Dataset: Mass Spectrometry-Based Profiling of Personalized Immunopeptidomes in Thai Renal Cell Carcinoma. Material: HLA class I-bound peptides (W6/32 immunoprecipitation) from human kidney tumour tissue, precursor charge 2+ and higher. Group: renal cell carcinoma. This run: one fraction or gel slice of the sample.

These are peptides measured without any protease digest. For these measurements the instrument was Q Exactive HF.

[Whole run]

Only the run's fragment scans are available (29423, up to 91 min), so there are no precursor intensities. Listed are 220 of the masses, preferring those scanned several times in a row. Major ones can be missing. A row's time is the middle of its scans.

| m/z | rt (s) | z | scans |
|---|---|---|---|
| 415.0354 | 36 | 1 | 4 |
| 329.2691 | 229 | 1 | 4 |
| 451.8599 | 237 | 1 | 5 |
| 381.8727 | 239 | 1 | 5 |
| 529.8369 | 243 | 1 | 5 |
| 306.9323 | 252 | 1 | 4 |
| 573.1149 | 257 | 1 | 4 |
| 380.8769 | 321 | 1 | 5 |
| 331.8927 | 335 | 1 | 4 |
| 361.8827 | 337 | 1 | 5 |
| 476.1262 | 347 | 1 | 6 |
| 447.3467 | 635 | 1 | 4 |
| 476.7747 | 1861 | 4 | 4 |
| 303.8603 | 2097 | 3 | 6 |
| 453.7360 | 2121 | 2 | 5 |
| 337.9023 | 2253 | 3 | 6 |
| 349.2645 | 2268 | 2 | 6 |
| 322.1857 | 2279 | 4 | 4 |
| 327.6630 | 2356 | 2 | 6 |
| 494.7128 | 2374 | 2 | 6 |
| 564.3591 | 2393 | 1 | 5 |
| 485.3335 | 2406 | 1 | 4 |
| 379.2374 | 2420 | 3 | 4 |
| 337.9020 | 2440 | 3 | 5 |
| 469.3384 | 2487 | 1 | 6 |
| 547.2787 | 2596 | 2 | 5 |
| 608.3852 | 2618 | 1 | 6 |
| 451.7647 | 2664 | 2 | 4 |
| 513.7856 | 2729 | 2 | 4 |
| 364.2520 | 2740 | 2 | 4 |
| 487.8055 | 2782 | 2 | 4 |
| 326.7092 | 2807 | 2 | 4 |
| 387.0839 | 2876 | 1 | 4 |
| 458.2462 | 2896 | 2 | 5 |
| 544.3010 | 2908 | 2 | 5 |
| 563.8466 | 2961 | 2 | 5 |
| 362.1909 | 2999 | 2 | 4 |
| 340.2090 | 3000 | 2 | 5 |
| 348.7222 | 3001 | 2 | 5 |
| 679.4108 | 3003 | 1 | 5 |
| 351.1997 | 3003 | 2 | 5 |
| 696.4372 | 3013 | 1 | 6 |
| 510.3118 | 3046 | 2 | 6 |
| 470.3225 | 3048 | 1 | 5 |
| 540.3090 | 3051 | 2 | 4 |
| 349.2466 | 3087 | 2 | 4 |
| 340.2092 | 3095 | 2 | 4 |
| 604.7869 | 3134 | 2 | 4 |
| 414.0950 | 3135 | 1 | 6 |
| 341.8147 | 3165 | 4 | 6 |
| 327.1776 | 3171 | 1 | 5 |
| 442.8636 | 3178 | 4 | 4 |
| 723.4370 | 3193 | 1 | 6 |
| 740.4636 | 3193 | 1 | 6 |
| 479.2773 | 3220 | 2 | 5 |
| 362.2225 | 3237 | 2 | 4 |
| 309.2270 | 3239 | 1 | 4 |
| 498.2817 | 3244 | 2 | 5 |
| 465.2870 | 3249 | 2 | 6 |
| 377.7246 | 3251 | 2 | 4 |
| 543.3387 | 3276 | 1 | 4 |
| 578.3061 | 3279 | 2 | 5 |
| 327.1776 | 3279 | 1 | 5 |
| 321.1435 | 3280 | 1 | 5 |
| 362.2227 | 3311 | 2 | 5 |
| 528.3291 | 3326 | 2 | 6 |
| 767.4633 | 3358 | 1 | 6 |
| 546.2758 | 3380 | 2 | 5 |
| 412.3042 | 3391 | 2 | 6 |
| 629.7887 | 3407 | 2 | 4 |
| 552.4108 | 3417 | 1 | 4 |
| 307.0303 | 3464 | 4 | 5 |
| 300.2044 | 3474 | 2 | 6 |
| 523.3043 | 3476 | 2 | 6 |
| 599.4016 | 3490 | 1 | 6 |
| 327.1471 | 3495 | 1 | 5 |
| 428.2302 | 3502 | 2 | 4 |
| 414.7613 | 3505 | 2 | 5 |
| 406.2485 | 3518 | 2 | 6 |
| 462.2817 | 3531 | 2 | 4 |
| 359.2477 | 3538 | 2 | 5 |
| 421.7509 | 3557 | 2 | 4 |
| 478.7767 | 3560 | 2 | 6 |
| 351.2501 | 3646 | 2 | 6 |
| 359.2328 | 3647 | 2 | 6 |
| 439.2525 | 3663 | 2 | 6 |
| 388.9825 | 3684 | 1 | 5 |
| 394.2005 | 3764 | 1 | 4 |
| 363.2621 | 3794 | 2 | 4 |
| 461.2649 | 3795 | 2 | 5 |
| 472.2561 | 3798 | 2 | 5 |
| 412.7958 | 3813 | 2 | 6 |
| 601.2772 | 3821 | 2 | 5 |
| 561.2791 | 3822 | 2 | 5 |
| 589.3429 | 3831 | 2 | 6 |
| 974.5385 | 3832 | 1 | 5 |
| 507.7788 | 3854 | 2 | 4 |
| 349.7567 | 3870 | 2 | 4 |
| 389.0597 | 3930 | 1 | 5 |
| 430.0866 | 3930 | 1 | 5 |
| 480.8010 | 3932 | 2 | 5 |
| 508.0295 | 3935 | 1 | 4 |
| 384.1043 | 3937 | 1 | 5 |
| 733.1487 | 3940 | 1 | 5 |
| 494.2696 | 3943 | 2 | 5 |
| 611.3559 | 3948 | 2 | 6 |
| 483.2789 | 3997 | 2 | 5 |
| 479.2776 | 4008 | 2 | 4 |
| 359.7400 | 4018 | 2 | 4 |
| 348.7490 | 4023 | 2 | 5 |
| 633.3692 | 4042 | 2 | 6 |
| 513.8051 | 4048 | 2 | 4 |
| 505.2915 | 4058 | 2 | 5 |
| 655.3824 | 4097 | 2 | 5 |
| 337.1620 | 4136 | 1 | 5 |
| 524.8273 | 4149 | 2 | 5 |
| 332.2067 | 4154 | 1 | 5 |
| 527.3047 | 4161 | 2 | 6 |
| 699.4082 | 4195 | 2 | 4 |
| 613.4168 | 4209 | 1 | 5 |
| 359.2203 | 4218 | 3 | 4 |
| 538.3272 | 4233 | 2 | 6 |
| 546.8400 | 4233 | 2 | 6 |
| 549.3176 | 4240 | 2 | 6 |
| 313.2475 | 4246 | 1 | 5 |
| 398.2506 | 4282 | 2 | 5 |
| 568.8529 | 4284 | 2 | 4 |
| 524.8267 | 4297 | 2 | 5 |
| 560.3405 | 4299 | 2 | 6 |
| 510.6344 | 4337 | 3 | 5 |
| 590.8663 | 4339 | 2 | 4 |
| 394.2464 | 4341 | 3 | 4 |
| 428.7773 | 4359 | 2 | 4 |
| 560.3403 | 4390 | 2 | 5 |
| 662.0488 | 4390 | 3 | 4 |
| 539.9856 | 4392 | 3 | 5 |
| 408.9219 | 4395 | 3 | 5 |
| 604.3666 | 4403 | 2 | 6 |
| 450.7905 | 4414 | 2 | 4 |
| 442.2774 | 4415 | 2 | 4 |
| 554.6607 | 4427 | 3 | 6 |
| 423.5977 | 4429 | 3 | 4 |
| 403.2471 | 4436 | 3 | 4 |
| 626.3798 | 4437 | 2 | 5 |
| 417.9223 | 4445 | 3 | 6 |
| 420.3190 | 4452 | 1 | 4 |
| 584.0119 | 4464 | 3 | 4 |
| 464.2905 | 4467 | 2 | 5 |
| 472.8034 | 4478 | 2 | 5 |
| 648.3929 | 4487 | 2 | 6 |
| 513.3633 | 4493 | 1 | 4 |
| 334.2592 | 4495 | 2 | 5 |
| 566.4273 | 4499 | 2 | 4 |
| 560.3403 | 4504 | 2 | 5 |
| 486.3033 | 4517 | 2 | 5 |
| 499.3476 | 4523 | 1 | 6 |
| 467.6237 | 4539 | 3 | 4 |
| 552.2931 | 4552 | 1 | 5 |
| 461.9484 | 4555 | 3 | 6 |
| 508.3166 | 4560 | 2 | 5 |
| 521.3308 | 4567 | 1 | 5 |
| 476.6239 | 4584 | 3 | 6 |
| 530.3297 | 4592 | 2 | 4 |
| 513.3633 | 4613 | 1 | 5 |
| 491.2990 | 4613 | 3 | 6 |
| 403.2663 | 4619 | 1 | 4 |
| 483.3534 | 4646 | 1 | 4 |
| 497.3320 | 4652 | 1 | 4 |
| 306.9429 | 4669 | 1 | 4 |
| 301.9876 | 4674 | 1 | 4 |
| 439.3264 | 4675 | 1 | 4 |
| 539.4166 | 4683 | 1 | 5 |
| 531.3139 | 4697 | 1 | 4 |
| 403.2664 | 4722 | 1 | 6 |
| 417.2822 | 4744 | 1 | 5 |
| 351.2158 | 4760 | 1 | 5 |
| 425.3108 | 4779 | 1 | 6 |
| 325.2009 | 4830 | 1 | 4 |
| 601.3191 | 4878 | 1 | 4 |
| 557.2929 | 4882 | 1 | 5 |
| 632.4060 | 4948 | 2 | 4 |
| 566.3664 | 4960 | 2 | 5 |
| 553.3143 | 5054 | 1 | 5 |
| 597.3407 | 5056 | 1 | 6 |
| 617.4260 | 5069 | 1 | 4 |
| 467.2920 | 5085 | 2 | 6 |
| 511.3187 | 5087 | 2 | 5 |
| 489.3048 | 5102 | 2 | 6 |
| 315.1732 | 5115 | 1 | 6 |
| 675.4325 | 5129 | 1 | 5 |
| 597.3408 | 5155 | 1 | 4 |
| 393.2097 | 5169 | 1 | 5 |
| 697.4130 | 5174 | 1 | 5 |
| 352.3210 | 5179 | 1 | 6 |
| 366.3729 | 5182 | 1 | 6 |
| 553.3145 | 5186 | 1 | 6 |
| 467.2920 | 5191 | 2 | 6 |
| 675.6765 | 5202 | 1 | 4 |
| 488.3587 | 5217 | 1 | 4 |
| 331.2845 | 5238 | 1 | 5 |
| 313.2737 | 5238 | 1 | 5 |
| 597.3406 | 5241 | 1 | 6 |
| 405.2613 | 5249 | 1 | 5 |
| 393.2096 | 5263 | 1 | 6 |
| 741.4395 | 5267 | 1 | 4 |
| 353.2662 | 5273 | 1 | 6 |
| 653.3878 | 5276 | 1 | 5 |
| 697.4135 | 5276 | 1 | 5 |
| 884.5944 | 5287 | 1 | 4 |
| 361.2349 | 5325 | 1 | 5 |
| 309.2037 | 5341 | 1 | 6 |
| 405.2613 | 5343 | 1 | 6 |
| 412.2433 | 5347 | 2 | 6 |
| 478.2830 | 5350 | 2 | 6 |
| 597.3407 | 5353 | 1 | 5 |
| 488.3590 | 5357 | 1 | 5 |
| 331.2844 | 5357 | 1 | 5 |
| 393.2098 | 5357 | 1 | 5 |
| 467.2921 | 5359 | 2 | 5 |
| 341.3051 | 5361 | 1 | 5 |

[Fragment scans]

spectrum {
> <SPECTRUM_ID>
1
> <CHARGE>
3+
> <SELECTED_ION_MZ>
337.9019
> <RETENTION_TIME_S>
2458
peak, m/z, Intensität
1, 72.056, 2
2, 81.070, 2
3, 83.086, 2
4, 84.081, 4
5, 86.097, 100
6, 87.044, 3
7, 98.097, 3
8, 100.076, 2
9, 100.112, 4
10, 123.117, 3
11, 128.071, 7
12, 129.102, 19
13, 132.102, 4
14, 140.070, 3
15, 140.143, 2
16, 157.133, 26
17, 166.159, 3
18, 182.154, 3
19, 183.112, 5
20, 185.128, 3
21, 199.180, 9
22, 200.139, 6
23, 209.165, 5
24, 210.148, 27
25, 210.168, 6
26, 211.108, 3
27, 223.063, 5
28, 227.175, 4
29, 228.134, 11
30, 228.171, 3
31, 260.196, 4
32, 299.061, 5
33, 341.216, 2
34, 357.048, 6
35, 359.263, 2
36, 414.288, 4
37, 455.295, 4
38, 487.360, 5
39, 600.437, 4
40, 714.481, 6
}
Assigned peaks: 132.102 [y1 +L], 260.196 [y2 +K], 359.263 [y3 +V], 487.360 [y4 +K], 600.437 [y5 +I], 714.481 [y6 +N], 414.288 [y7^2 +L], 185.128 [b2 +AL], 157.133 [a2], 199.180 [int LL-CO], 200.139 [int LN-CO], 227.175 [int LL], 228.134 [int LN], 228.171 [int KV], 341.216 [int LLN], 455.295 [int NIKV], 84.081 [imm K-NH3], 86.097 [imm L/I]
Assignment: ALLNIKVKL
Probability correct: 0.99

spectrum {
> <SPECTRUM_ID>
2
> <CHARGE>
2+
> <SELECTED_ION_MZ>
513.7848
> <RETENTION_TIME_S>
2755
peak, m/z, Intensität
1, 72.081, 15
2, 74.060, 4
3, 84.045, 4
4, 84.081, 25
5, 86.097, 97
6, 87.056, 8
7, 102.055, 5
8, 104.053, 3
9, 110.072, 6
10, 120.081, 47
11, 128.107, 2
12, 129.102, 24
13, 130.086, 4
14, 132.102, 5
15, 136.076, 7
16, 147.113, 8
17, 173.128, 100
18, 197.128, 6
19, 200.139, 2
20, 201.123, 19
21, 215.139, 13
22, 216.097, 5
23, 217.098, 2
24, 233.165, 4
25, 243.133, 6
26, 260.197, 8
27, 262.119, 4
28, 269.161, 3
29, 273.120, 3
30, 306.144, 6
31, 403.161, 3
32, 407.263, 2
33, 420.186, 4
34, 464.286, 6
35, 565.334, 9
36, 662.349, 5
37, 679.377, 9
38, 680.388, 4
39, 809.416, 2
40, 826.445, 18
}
Assigned peaks: 147.113 [y1 +K], 260.197 [y2 +L], 407.263 [y3 +F], 464.286 [y4 +G], 565.334 [y5 +T], 679.377 [y6 +N], 826.445 [y7 +F], 201.123 [b2 +SL], 129.102 [y1-H2O], 130.086 [y1-NH3], 662.349 [y6-NH3], 809.416 [y7-NH3], 173.128 [a2], 216.097 [int NT], 262.119 [int FN], 273.120 [int NTG], 306.144 [int TGF], 420.186 [int FNTG], 74.060 [imm T], 84.081 [imm K-NH3], 86.097 [imm L/I], 87.056 [imm N], 120.081 [imm F]
Assignment: SLFNTGFLK
Probability correct: 0.99

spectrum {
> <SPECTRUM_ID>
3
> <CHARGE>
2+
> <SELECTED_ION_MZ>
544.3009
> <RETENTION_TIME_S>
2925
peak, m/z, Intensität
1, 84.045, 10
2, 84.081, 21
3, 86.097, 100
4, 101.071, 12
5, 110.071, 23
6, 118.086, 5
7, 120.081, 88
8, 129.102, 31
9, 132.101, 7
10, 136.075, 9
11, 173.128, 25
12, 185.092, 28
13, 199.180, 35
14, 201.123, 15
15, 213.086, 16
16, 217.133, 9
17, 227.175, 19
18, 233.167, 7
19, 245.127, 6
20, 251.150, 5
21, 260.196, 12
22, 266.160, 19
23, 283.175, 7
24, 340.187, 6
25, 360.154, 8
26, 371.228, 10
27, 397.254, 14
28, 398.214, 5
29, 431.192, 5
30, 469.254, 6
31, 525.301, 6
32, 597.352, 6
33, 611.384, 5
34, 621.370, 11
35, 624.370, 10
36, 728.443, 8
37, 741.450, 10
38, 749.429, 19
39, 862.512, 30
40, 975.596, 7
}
Assigned peaks: 132.101 [y1 +I], 260.196 [y2 +K], 397.254 [y3 +H], 728.443 [y6 +AFI], 213.086 [b2 +DP], 360.154 [b3 +F], 431.192 [b4 +A], 185.092 [a2], 217.133 [int PF-CO], 245.127 [int PF], 251.150 [int IH], 266.160 [int HK], 469.254 [int AFIH], 84.081 [imm K-NH3], 86.097 [imm L/I], 110.071 [imm H], 120.081 [imm F]
Assignment: DPFAFIHKI
Probability correct: 0.99

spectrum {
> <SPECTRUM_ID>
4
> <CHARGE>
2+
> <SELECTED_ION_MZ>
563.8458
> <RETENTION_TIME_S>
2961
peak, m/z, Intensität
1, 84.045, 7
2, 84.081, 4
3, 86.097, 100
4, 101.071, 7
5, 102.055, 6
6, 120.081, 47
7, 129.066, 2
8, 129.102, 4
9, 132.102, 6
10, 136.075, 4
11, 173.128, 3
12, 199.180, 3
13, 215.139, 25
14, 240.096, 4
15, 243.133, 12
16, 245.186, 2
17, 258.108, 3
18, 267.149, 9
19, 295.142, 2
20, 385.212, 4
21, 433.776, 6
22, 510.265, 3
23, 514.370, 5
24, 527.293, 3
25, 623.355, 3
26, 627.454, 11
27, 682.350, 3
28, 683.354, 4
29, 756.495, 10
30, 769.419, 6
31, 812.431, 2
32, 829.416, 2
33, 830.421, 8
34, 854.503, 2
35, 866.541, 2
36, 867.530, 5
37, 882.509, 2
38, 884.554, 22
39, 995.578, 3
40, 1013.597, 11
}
Assigned peaks: 132.102 [y1 +L], 245.186 [y2 +L], 514.370 [y4 +RI], 627.454 [y5 +I], 756.495 [y6 +E], 884.554 [y7 +Q], 1013.597 [y8 +E], 243.133 [b2 +IE], 769.419 [b6], 385.212 [b6^2], 882.509 [b7 +I], 995.578 [b8 +L], 866.541 [y7-H2O], 867.530 [y7-NH3], 433.776 [y7-H2O^2], 215.139 [a2], 854.503 [a7], 240.096 [int EQ-H2O], 258.108 [int EQ], 527.293 [int QEIR], 84.045 [imm E-H2O], 86.097 [imm L/I], 101.071 [imm Q], 102.055 [imm E]
Assignment: IEQEIRILL
Probability correct: 0.99

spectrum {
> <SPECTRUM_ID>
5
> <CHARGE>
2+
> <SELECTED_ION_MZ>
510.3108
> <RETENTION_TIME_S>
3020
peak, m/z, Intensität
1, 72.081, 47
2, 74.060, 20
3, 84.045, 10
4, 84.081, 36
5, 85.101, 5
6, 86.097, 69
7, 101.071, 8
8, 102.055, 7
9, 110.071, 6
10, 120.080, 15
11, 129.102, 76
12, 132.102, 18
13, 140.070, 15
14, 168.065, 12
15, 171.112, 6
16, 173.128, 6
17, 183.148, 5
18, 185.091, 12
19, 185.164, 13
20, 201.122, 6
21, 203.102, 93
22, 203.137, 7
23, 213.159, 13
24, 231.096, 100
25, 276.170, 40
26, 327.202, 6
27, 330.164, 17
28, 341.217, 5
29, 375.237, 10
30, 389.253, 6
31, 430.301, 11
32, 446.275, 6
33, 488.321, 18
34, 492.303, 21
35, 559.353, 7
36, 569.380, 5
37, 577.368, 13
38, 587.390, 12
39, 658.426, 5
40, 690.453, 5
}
Assigned peaks: 132.102 [y1 +L], 203.137 [y2 +A], 430.301 [y4 +KV], 577.368 [y5 +F], 690.453 [y6 +I], 231.096 [b2 +TE], 330.164 [b3 +V], 74.060 [a1], 203.102 [a2], 171.112 [int VA], 185.164 [int VI-CO], 213.159 [int VI], 276.170 [int FK], 375.237 [int FKV], 389.253 [int IFK], 446.275 [int FKVA], 488.321 [int VIFK], 72.081 [imm V], 84.045 [imm E-H2O], 84.081 [imm K-NH3], 86.097 [imm L/I], 102.055 [imm E], 120.080 [imm F]
Assignment: TEVIFKVAL
Probability correct: 0.99

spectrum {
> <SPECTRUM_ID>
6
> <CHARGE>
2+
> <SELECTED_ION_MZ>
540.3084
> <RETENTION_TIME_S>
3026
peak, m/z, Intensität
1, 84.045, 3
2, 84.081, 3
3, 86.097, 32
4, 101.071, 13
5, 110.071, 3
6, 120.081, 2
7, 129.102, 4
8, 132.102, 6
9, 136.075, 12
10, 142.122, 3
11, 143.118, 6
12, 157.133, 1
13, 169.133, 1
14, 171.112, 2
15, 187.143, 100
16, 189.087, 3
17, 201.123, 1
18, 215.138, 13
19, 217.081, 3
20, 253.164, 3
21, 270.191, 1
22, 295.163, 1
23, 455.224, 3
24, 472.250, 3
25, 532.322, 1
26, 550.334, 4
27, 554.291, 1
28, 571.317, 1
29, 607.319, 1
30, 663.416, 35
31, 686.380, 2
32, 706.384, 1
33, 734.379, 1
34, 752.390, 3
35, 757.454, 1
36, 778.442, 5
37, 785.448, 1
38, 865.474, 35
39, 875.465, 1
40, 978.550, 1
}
Assigned peaks: 132.102 [y1 +L], 295.163 [y2 +Y], 550.334 [y4 +RV], 663.416 [y5 +L], 778.442 [y6 +D], 865.474 [y7 +S], 978.550 [y8 +L], 215.138 [b2 +TL], 686.380 [b6], 785.448 [b7 +V], 532.322 [y4-H2O], 187.143 [a2], 757.454 [a7], 201.123 [int LS], 270.191 [int LR], 472.250 [int SDLR], 86.097 [imm L/I], 136.075 [imm Y]
Assignment: TLSDLRVYL
Probability correct: 0.99

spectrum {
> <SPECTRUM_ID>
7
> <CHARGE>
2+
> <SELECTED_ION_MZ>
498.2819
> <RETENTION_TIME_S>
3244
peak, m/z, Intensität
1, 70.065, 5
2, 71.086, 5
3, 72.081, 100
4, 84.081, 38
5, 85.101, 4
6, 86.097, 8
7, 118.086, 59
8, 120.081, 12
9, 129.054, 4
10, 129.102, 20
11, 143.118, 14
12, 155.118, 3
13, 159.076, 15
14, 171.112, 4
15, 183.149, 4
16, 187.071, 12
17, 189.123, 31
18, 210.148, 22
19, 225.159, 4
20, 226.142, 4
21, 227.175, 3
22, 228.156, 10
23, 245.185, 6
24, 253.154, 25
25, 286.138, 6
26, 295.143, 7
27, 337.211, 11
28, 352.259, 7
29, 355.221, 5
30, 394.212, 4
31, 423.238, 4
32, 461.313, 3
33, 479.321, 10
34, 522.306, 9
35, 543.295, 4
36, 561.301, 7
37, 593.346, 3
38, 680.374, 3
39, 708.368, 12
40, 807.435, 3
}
Assigned peaks: 118.086 [y1 +V], 189.123 [y2 +A], 187.071 [b2 +DA], 286.138 [b3 +V], 561.301 [b5 +KF], 708.368 [b6 +F], 807.435 [b7 +V], 171.112 [y2-H2O], 543.295 [b5-H2O], 159.076 [a2], 680.374 [a6], 295.143 [int FF], 394.212 [int FFV], 423.238 [int KFF], 522.306 [int VKFF], 72.081 [imm V], 84.081 [imm K-NH3], 120.081 [imm F]
Assignment: DAVKFFVAV
Probability correct: 0.99

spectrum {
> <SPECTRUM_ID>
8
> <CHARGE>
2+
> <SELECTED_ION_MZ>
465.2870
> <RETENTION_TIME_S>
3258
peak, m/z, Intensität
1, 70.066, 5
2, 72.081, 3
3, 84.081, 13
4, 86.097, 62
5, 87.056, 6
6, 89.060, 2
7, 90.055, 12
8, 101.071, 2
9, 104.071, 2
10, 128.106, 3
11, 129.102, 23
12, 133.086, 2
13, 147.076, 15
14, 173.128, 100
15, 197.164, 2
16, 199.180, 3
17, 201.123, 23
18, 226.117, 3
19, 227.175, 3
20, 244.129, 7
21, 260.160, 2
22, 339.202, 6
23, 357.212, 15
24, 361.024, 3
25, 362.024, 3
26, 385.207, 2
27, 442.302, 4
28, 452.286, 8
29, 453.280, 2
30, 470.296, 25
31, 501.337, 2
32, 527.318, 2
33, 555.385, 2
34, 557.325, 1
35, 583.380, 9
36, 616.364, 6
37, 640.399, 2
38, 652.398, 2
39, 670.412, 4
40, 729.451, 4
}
Assigned peaks: 90.055 [y1 +A], 147.076 [y2 +G], 260.160 [y3 +I], 501.337 [y5 +KI], 616.364 [y6 +D], 729.451 [y7 +L], 201.123 [b2 +SL], 557.325 [b5 +LDK], 670.412 [b6 +I], 652.398 [b6-H2O], 173.128 [a2], 199.180 [int LL-CO], 227.175 [int LL], 244.129 [int DK], 357.212 [int LDK], 470.296 [int LLDK], 84.081 [imm K-NH3], 86.097 [imm L/I]
Assignment: SLLDKIIGA
Probability correct: 0.98

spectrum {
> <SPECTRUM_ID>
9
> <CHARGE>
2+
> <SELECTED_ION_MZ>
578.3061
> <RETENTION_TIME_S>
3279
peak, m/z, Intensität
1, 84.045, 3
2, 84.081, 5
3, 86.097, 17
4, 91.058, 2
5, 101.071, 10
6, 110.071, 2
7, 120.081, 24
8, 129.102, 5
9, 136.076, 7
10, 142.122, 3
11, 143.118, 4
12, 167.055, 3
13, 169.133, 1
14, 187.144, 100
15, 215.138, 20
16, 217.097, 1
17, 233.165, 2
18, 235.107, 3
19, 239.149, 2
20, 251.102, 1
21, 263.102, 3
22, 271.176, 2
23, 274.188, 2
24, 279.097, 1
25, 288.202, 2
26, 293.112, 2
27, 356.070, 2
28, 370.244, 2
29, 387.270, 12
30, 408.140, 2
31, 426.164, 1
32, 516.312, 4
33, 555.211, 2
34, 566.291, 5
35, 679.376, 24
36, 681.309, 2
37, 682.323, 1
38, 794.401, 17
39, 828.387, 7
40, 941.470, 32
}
Assigned peaks: 288.202 [y2 +RL], 387.270 [y3 +V], 516.312 [y4 +E], 679.376 [y5 +Y], 794.401 [y6 +D], 941.470 [y7 +F], 215.138 [b2 +TL], 271.176 [y2-NH3], 370.244 [y3-NH3], 187.144 [a2], 235.107 [int FD-CO], 251.102 [int DY-CO], 263.102 [int FD], 279.097 [int DY], 293.112 [int YE], 408.140 [int DYE], 426.164 [int FDY], 84.045 [imm E-H2O], 86.097 [imm L/I], 120.081 [imm F], 136.076 [imm Y]
Assignment: TLFDYEVRL
Probability correct: 0.99

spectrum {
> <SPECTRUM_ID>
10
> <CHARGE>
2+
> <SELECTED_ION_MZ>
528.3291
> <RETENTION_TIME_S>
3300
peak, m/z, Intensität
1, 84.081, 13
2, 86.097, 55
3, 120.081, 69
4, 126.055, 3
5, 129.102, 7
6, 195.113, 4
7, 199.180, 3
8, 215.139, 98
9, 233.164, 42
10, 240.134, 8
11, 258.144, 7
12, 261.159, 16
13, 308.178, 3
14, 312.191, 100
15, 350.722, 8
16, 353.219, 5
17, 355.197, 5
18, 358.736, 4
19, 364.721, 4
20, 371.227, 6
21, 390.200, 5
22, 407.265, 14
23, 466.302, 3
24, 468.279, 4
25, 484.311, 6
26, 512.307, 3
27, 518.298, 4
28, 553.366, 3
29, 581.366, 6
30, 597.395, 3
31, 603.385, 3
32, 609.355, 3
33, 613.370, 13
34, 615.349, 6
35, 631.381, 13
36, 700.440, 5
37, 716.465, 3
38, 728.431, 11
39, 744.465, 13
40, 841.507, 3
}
Assigned peaks: 215.139 [y2 +PV], 312.191 [y3 +P], 261.159 [b2 +FL], 390.200 [b3 +E], 518.298 [b4 +K], 631.381 [b5 +L], 744.465 [b6 +L], 841.507 [b7 +P], 407.265 [y4-H2O], 613.370 [b5-H2O], 233.164 [a2], 603.385 [a5], 716.465 [a6], 195.113 [int PP], 240.134 [int EK-H2O], 258.144 [int EK], 353.219 [int LEK-H2O], 371.227 [int LEK], 484.311 [int LEKL], 84.081 [imm K-NH3], 86.097 [imm L/I], 120.081 [imm F]
Assignment: FLEKLLPPV
Probability correct: 0.99

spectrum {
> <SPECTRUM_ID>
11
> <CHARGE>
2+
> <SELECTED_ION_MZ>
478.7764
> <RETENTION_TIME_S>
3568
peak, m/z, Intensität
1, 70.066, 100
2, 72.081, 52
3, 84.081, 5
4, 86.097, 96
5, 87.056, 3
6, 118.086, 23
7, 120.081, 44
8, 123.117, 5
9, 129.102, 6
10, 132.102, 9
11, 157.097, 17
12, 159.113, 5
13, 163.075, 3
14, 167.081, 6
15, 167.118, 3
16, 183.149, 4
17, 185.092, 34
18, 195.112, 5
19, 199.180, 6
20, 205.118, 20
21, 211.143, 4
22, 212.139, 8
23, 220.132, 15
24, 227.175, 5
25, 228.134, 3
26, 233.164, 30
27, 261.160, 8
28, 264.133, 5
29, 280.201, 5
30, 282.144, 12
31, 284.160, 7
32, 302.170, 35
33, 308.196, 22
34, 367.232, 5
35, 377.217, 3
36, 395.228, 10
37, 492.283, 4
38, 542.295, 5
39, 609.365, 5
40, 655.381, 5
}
Assigned peaks: 118.086 [y1 +V], 205.118 [y2 +S], 302.170 [y3 +P], 609.365 [y6 +PPL], 261.160 [b2 +FL], 542.295 [b5 +SPP], 655.381 [b6 +L], 284.160 [y3-H2O], 233.164 [a2], 157.097 [int SP-CO], 167.081 [int SP-H2O], 167.118 [int PP-CO], 183.149 [int PL-CO], 185.092 [int SP], 195.112 [int PP], 211.143 [int PL], 264.133 [int SPP-H2O], 282.144 [int SPP], 308.196 [int PPL], 395.228 [int LSPP], 492.283 [int PPLPS], 70.066 [imm P], 72.081 [imm V], 86.097 [imm L/I], 120.081 [imm F]
Assignment: FLSPPLPSV
Probability correct: 0.99

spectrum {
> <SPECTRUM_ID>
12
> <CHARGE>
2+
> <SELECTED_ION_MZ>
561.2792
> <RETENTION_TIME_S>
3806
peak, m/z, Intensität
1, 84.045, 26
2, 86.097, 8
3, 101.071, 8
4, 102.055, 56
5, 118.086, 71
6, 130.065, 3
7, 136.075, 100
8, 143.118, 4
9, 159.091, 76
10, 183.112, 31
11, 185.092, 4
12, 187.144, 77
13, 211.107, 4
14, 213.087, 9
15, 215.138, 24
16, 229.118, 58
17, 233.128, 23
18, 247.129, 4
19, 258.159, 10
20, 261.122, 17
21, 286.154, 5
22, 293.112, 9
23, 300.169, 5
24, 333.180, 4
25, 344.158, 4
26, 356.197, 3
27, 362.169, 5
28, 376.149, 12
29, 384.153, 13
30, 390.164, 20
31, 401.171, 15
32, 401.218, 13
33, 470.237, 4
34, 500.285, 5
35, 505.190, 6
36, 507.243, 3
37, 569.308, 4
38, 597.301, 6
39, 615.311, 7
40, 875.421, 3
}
Assigned peaks: 118.086 [y1 +V], 247.129 [y2 +E], 507.243 [y4 +PY], 215.138 [b2 +TL], 401.218 [b3 +W], 500.285 [b4 +V], 615.311 [b5 +D], 875.421 [b7 +PY], 229.118 [y2-H2O], 597.301 [b5-H2O], 187.144 [a2], 185.092 [int DP-CO], 213.087 [int DP], 233.128 [int PY-CO], 258.159 [int WV-CO], 261.122 [int PY], 286.154 [int WV], 293.112 [int YE], 300.169 [int LW], 376.149 [int DPY], 390.164 [int PYE], 505.190 [int DPYE], 84.045 [imm E-H2O], 86.097 [imm L/I], 102.055 [imm E], 136.075 [imm Y], 159.091 [imm W]
Assignment: TLWVDPYEV
Probability correct: 0.99

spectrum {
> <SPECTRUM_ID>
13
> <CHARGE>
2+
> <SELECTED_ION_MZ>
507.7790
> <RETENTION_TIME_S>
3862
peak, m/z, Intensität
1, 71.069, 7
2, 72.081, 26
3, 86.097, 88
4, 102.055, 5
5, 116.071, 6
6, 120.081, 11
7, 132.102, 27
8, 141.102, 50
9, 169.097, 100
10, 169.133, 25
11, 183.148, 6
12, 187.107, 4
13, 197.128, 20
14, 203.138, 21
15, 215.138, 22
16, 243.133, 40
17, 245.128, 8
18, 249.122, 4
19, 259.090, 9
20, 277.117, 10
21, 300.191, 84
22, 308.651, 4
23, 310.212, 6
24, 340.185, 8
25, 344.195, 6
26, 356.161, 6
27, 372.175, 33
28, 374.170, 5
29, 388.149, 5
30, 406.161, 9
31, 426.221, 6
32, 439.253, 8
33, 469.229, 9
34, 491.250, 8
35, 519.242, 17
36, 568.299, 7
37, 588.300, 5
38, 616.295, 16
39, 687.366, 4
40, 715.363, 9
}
Assigned peaks: 132.102 [y1 +L], 203.138 [y2 +A], 300.191 [y3 +P], 243.133 [b2 +IE], 372.175 [b3 +E], 519.242 [b4 +F], 616.295 [b5 +P], 715.363 [b6 +V], 215.138 [a2], 491.250 [a4], 588.300 [a5], 687.366 [a6], 141.102 [int PA-CO], 169.097 [int PA], 169.133 [int PV-CO], 197.128 [int PV], 245.128 [int FP], 249.122 [int EF-CO], 259.090 [int EE], 277.117 [int EF], 344.195 [int FPV], 356.161 [int EFP-H2O], 374.170 [int EFP], 388.149 [int EEF-H2O], 406.161 [int EEF], 72.081 [imm V], 86.097 [imm L/I], 102.055 [imm E], 120.081 [imm F]
Assignment: IEEFPVPAL
Probability correct: 0.99

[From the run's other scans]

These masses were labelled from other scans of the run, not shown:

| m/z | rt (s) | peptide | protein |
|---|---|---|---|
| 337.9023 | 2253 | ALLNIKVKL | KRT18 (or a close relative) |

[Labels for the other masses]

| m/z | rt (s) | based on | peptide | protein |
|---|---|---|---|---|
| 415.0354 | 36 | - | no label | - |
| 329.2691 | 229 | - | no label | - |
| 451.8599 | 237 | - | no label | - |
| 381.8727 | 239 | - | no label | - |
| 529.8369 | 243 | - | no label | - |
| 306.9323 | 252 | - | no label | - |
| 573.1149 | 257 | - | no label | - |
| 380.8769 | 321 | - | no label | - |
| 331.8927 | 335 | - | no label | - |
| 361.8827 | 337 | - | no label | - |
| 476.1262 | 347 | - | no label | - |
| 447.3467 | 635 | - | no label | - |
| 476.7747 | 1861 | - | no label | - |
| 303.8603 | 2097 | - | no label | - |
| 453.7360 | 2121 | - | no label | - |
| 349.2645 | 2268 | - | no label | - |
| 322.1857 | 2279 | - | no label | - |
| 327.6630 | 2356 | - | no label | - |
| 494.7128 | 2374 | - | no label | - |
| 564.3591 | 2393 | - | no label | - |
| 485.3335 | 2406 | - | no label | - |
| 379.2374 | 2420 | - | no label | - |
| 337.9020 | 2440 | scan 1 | ALLNIKVKL | KRT18 (or a close relative) |
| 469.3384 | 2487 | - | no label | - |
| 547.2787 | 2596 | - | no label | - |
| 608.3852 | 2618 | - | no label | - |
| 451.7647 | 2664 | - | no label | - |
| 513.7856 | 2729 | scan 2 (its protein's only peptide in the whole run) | SLFNTGFLK | TRMT1L (rests on one peptide) |
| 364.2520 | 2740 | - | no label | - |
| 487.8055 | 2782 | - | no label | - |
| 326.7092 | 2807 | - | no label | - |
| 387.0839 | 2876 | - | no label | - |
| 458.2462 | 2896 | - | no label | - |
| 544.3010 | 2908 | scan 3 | DPFAFIHKI | KDM5B |
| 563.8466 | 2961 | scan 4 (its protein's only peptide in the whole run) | IEQEIRILL | YME1L1 (rests on one peptide) |
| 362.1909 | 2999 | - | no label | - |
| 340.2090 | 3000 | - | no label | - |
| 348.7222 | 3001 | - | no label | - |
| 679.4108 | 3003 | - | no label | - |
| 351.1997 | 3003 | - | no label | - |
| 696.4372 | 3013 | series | probably an ethoxylated polymer, one of a series 44.026 Da apart in neutral mass | - |
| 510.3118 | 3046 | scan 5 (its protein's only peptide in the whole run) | TEVIFKVAL | TBC1D1 (or a close relative) (rests on one peptide) |
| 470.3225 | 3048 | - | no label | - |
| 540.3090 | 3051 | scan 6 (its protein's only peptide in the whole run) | TLSDLRVYL | SRXN1 (rests on one peptide) |
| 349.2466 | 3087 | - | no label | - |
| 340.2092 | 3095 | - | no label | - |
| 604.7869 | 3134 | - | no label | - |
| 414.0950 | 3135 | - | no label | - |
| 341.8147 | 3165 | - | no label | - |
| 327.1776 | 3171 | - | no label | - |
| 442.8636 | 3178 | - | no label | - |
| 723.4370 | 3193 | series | probably an ethoxylated polymer, one of a series 44.026 Da apart in neutral mass | - |
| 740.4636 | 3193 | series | probably an ethoxylated polymer, one of a series 44.026 Da apart in neutral mass | - |
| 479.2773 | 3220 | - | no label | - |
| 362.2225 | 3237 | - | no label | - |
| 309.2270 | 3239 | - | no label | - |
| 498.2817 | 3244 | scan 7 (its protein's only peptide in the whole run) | DAVKFFVAV | SPAG9 (rests on one peptide) |
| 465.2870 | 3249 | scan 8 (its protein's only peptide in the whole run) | SLLDKIIGA | CAVIN1 (rests on one peptide) |
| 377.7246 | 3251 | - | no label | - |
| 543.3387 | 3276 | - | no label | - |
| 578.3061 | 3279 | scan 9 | TLFDYEVRL | UHRF1 |
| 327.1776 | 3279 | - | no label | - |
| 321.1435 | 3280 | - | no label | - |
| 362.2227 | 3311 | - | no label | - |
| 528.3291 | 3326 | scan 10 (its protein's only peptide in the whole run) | FLEKLLPPV | LYPLA2 (rests on one peptide) |
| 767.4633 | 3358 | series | probably an ethoxylated polymer, one of a series 44.026 Da apart in neutral mass | - |
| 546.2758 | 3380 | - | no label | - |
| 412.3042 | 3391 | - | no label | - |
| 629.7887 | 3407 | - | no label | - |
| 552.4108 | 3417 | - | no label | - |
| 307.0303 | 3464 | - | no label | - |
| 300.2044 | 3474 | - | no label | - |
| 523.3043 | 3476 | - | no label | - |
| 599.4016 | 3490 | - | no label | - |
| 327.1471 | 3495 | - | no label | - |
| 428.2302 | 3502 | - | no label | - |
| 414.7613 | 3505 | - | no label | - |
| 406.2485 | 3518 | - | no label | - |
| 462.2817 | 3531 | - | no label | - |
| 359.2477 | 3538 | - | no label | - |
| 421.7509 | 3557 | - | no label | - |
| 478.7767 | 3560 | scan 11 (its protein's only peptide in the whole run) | FLSPPLPSV | TMEM91 (rests on one peptide) |
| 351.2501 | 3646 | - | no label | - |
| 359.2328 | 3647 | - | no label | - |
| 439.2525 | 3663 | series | probably an ethoxylated polymer, one of a series 44.026 Da apart in neutral mass | - |
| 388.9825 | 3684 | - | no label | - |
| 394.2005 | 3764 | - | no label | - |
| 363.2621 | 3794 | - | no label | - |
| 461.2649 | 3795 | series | probably an ethoxylated polymer, one of a series 44.026 Da apart in neutral mass | - |
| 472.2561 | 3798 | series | probably an ethoxylated polymer, one of a series 44.026 Da apart in neutral mass | - |
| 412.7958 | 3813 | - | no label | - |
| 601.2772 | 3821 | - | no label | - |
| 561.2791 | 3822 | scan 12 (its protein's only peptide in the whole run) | TLWVDPYEV | BTG1 (or a close relative) (rests on one peptide) |
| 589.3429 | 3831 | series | probably an ethoxylated polymer, one of a series 44.026 Da apart in neutral mass | - |
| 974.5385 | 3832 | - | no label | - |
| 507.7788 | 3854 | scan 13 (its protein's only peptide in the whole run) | IEEFPVPAL | MGMT (rests on one peptide) |
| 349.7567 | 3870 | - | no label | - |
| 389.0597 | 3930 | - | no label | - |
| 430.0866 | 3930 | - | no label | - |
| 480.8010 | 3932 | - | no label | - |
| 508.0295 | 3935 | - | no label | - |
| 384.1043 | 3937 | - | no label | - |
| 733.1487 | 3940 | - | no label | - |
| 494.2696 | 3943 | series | probably an ethoxylated polymer, one of a series 44.026 Da apart in neutral mass | - |
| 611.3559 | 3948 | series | probably an ethoxylated polymer, one of a series 44.026 Da apart in neutral mass | - |
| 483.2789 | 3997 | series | probably an ethoxylated polymer, one of a series 44.026 Da apart in neutral mass | - |
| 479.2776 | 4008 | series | probably an ethoxylated polymer, one of a series 44.026 Da apart in neutral mass | - |
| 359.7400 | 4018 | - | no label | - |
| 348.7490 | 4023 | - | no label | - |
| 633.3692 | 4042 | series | probably an ethoxylated polymer, one of a series 44.026 Da apart in neutral mass | - |
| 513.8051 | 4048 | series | probably an ethoxylated polymer, one of a series 44.026 Da apart in neutral mass | - |
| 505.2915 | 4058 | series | probably an ethoxylated polymer, one of a series 44.026 Da apart in neutral mass | - |
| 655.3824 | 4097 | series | probably an ethoxylated polymer, one of a series 44.026 Da apart in neutral mass | - |
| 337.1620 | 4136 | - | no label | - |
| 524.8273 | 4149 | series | probably an ethoxylated polymer, one of a series 44.026 Da apart in neutral mass | - |
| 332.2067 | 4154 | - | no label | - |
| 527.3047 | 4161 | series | probably an ethoxylated polymer, one of a series 44.026 Da apart in neutral mass | - |
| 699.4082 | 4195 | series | probably an ethoxylated polymer, one of a series 44.026 Da apart in neutral mass | - |
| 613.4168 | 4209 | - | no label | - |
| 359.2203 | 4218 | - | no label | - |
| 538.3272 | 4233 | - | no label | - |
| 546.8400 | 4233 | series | probably an ethoxylated polymer, one of a series 44.026 Da apart in neutral mass | - |
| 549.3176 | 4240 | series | probably an ethoxylated polymer, one of a series 44.026 Da apart in neutral mass | - |
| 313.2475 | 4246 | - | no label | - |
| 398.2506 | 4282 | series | probably an ethoxylated polymer, one of a series 44.026 Da apart in neutral mass | - |
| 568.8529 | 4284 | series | probably an ethoxylated polymer, one of a series 44.026 Da apart in neutral mass | - |
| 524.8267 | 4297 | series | probably an ethoxylated polymer, one of a series 44.026 Da apart in neutral mass | - |
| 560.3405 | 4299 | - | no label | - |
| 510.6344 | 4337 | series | probably an ethoxylated polymer, one of a series 44.026 Da apart in neutral mass | - |
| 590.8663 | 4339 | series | probably an ethoxylated polymer, one of a series 44.026 Da apart in neutral mass | - |
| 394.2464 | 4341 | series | probably an ethoxylated polymer, one of a series 44.026 Da apart in neutral mass | - |
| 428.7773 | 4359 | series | probably an ethoxylated polymer, one of a series 44.026 Da apart in neutral mass | - |
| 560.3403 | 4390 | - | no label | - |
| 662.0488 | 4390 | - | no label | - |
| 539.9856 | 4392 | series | probably an ethoxylated polymer, one of a series 44.026 Da apart in neutral mass | - |
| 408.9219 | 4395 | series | probably an ethoxylated polymer, one of a series 44.026 Da apart in neutral mass | - |
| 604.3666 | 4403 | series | probably an ethoxylated polymer, one of a series 44.026 Da apart in neutral mass | - |
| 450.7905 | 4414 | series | probably an ethoxylated polymer, one of a series 44.026 Da apart in neutral mass | - |
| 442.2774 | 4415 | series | probably an ethoxylated polymer, one of a series 44.026 Da apart in neutral mass | - |
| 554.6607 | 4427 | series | probably an ethoxylated polymer, one of a series 44.026 Da apart in neutral mass | - |
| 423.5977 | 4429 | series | probably an ethoxylated polymer, one of a series 44.026 Da apart in neutral mass | - |
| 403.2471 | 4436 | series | probably an ethoxylated polymer, one of a series 44.026 Da apart in neutral mass | - |
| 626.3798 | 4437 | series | probably an ethoxylated polymer, one of a series 44.026 Da apart in neutral mass | - |
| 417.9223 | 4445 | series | probably an ethoxylated polymer, one of a series 44.026 Da apart in neutral mass | - |
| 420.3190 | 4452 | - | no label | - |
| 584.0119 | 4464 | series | probably an ethoxylated polymer, one of a series 44.026 Da apart in neutral mass | - |
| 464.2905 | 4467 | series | probably an ethoxylated polymer, one of a series 44.026 Da apart in neutral mass | - |
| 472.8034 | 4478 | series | probably an ethoxylated polymer, one of a series 44.026 Da apart in neutral mass | - |
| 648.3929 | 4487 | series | probably an ethoxylated polymer, one of a series 44.026 Da apart in neutral mass | - |
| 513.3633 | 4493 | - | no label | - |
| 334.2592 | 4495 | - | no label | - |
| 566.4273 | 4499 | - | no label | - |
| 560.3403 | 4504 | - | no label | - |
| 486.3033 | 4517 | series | probably an ethoxylated polymer, one of a series 44.026 Da apart in neutral mass | - |
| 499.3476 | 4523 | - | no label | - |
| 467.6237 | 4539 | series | probably an ethoxylated polymer, one of a series 44.026 Da apart in neutral mass | - |
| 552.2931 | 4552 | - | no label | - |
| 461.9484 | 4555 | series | probably an ethoxylated polymer, one of a series 44.026 Da apart in neutral mass | - |
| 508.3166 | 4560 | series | probably an ethoxylated polymer, one of a series 44.026 Da apart in neutral mass | - |
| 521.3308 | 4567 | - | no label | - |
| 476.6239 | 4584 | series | probably an ethoxylated polymer, one of a series 44.026 Da apart in neutral mass | - |
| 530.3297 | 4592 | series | probably an ethoxylated polymer, one of a series 44.026 Da apart in neutral mass | - |
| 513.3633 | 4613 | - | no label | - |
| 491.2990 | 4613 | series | probably an ethoxylated polymer, one of a series 44.026 Da apart in neutral mass | - |
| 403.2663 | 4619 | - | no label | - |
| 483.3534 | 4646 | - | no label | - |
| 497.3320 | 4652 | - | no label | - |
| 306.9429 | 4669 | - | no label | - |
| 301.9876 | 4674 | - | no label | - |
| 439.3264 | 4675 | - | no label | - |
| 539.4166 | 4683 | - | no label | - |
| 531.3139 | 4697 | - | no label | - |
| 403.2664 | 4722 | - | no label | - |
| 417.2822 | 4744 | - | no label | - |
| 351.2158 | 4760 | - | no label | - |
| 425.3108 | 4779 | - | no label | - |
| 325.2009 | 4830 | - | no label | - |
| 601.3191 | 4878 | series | probably an ethoxylated polymer, one of a series 44.026 Da apart in neutral mass | - |
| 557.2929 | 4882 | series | probably an ethoxylated polymer, one of a series 44.026 Da apart in neutral mass | - |
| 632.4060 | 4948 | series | probably an ethoxylated polymer, one of a series 44.026 Da apart in neutral mass | - |
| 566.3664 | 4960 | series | probably an ethoxylated polymer, one of a series 44.026 Da apart in neutral mass | - |
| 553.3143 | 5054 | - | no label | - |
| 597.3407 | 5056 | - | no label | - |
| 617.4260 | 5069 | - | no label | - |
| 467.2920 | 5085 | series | probably an ethoxylated polymer, one of a series 44.026 Da apart in neutral mass | - |
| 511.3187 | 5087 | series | probably an ethoxylated polymer, one of a series 44.026 Da apart in neutral mass | - |
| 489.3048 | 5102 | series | probably an ethoxylated polymer, one of a series 44.026 Da apart in neutral mass | - |
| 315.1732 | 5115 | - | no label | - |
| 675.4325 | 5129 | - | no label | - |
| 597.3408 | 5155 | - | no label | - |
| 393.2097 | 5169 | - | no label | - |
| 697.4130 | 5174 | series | probably an ethoxylated polymer, one of a series 44.026 Da apart in neutral mass | - |
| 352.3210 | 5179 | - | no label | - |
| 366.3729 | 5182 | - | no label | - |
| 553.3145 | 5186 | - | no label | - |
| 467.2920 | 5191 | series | probably an ethoxylated polymer, one of a series 44.026 Da apart in neutral mass | - |
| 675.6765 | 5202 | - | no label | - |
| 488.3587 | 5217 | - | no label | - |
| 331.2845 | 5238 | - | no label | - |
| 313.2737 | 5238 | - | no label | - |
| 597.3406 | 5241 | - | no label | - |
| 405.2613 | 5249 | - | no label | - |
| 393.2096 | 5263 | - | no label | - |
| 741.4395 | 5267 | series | probably an ethoxylated polymer, one of a series 44.026 Da apart in neutral mass | - |
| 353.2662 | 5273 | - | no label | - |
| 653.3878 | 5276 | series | probably an ethoxylated polymer, one of a series 44.026 Da apart in neutral mass | - |
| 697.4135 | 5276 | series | probably an ethoxylated polymer, one of a series 44.026 Da apart in neutral mass | - |
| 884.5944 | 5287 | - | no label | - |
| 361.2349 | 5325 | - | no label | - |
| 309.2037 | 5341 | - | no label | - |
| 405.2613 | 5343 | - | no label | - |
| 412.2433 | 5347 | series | probably an ethoxylated polymer, one of a series 44.026 Da apart in neutral mass | - |
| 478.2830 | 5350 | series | probably an ethoxylated polymer, one of a series 44.026 Da apart in neutral mass | - |
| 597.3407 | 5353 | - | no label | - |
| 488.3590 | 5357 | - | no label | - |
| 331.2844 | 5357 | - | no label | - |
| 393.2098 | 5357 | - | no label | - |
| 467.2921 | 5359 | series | probably an ethoxylated polymer, one of a series 44.026 Da apart in neutral mass | - |
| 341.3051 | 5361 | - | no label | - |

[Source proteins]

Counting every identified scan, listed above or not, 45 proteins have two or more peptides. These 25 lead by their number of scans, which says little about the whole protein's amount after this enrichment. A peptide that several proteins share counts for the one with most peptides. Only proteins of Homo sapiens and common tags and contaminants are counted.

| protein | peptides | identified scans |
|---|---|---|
| Keratin, type I cytoskeletal 18 (KRT18, P05783) | 3 | 24 |
| Plexin-A1 (PLXNA1, Q9UIW2) (or a close relative) | 4 | 11 |
| Lysine-specific demethylase 5B (KDM5B, Q9UGL1) | 2 | 9 |
| E3 ubiquitin-protein ligase UHRF1 (UHRF1, Q96T88) | 2 | 6 |
| Annexin A1 (ANXA1, P04083) | 2 | 6 |
| ATP-dependent RNA helicase DHX15 (DHX15, O43143) | 3 | 5 |
| Amine oxidase [flavin-containing] B (MAOB, P27338) | 2 | 5 |
| Ankyrin repeat and KH domain-containing protein 1 (ANKHD1, Q8IWZ3) | 2 | 5 |
| TBC1 domain family member 9B (TBC1D9B, Q66K14) | 3 | 4 |
| Glycine amidinotransferase, mitochondrial (GATM, P50440) | 2 | 4 |
| Stalled ribosome sensor GCN1 (GCN1, Q92616) | 2 | 4 |
| Ras GTPase-activating-like protein IQGAP1 (IQGAP1, P46940) | 2 | 4 |
| Vigilin (HDLBP, Q00341) | 2 | 4 |
| Translocon-associated protein subunit alpha (SSR1, P43307) | 2 | 4 |
| Serine/threonine-protein phosphatase 2A 65 kDa regulatory subunit A alpha isoform (PPP2R1A, P30153) | 3 | 3 |
| Transcription intermediary factor 1-beta (TRIM28, Q13263) | 2 | 3 |
| Proteasome adapter and scaffold protein ECM29 (ECPAS, Q5VYK3) | 2 | 3 |
| Histone H2B type 1-D (H2BC5, P58876) (or a close relative) | 2 | 3 |
| Hemoglobin subunit alpha (HBA1, P69905) | 2 | 3 |
| TBC1 domain family member 14 (TBC1D14, Q9P2M4) | 2 | 3 |
| Nesprin-1 (SYNE1, Q8NF91) | 2 | 3 |
| Exocyst complex component 4 (EXOC4, Q96A65) | 2 | 3 |
| NFX1-type zinc finger-containing protein 1 (ZNFX1, Q9P2E3) | 2 | 3 |
| Tyrosine-protein kinase SYK (SYK, P43405) | 2 | 3 |
| RNA-binding protein FXR2 (FXR2, P51116) | 2 | 2 |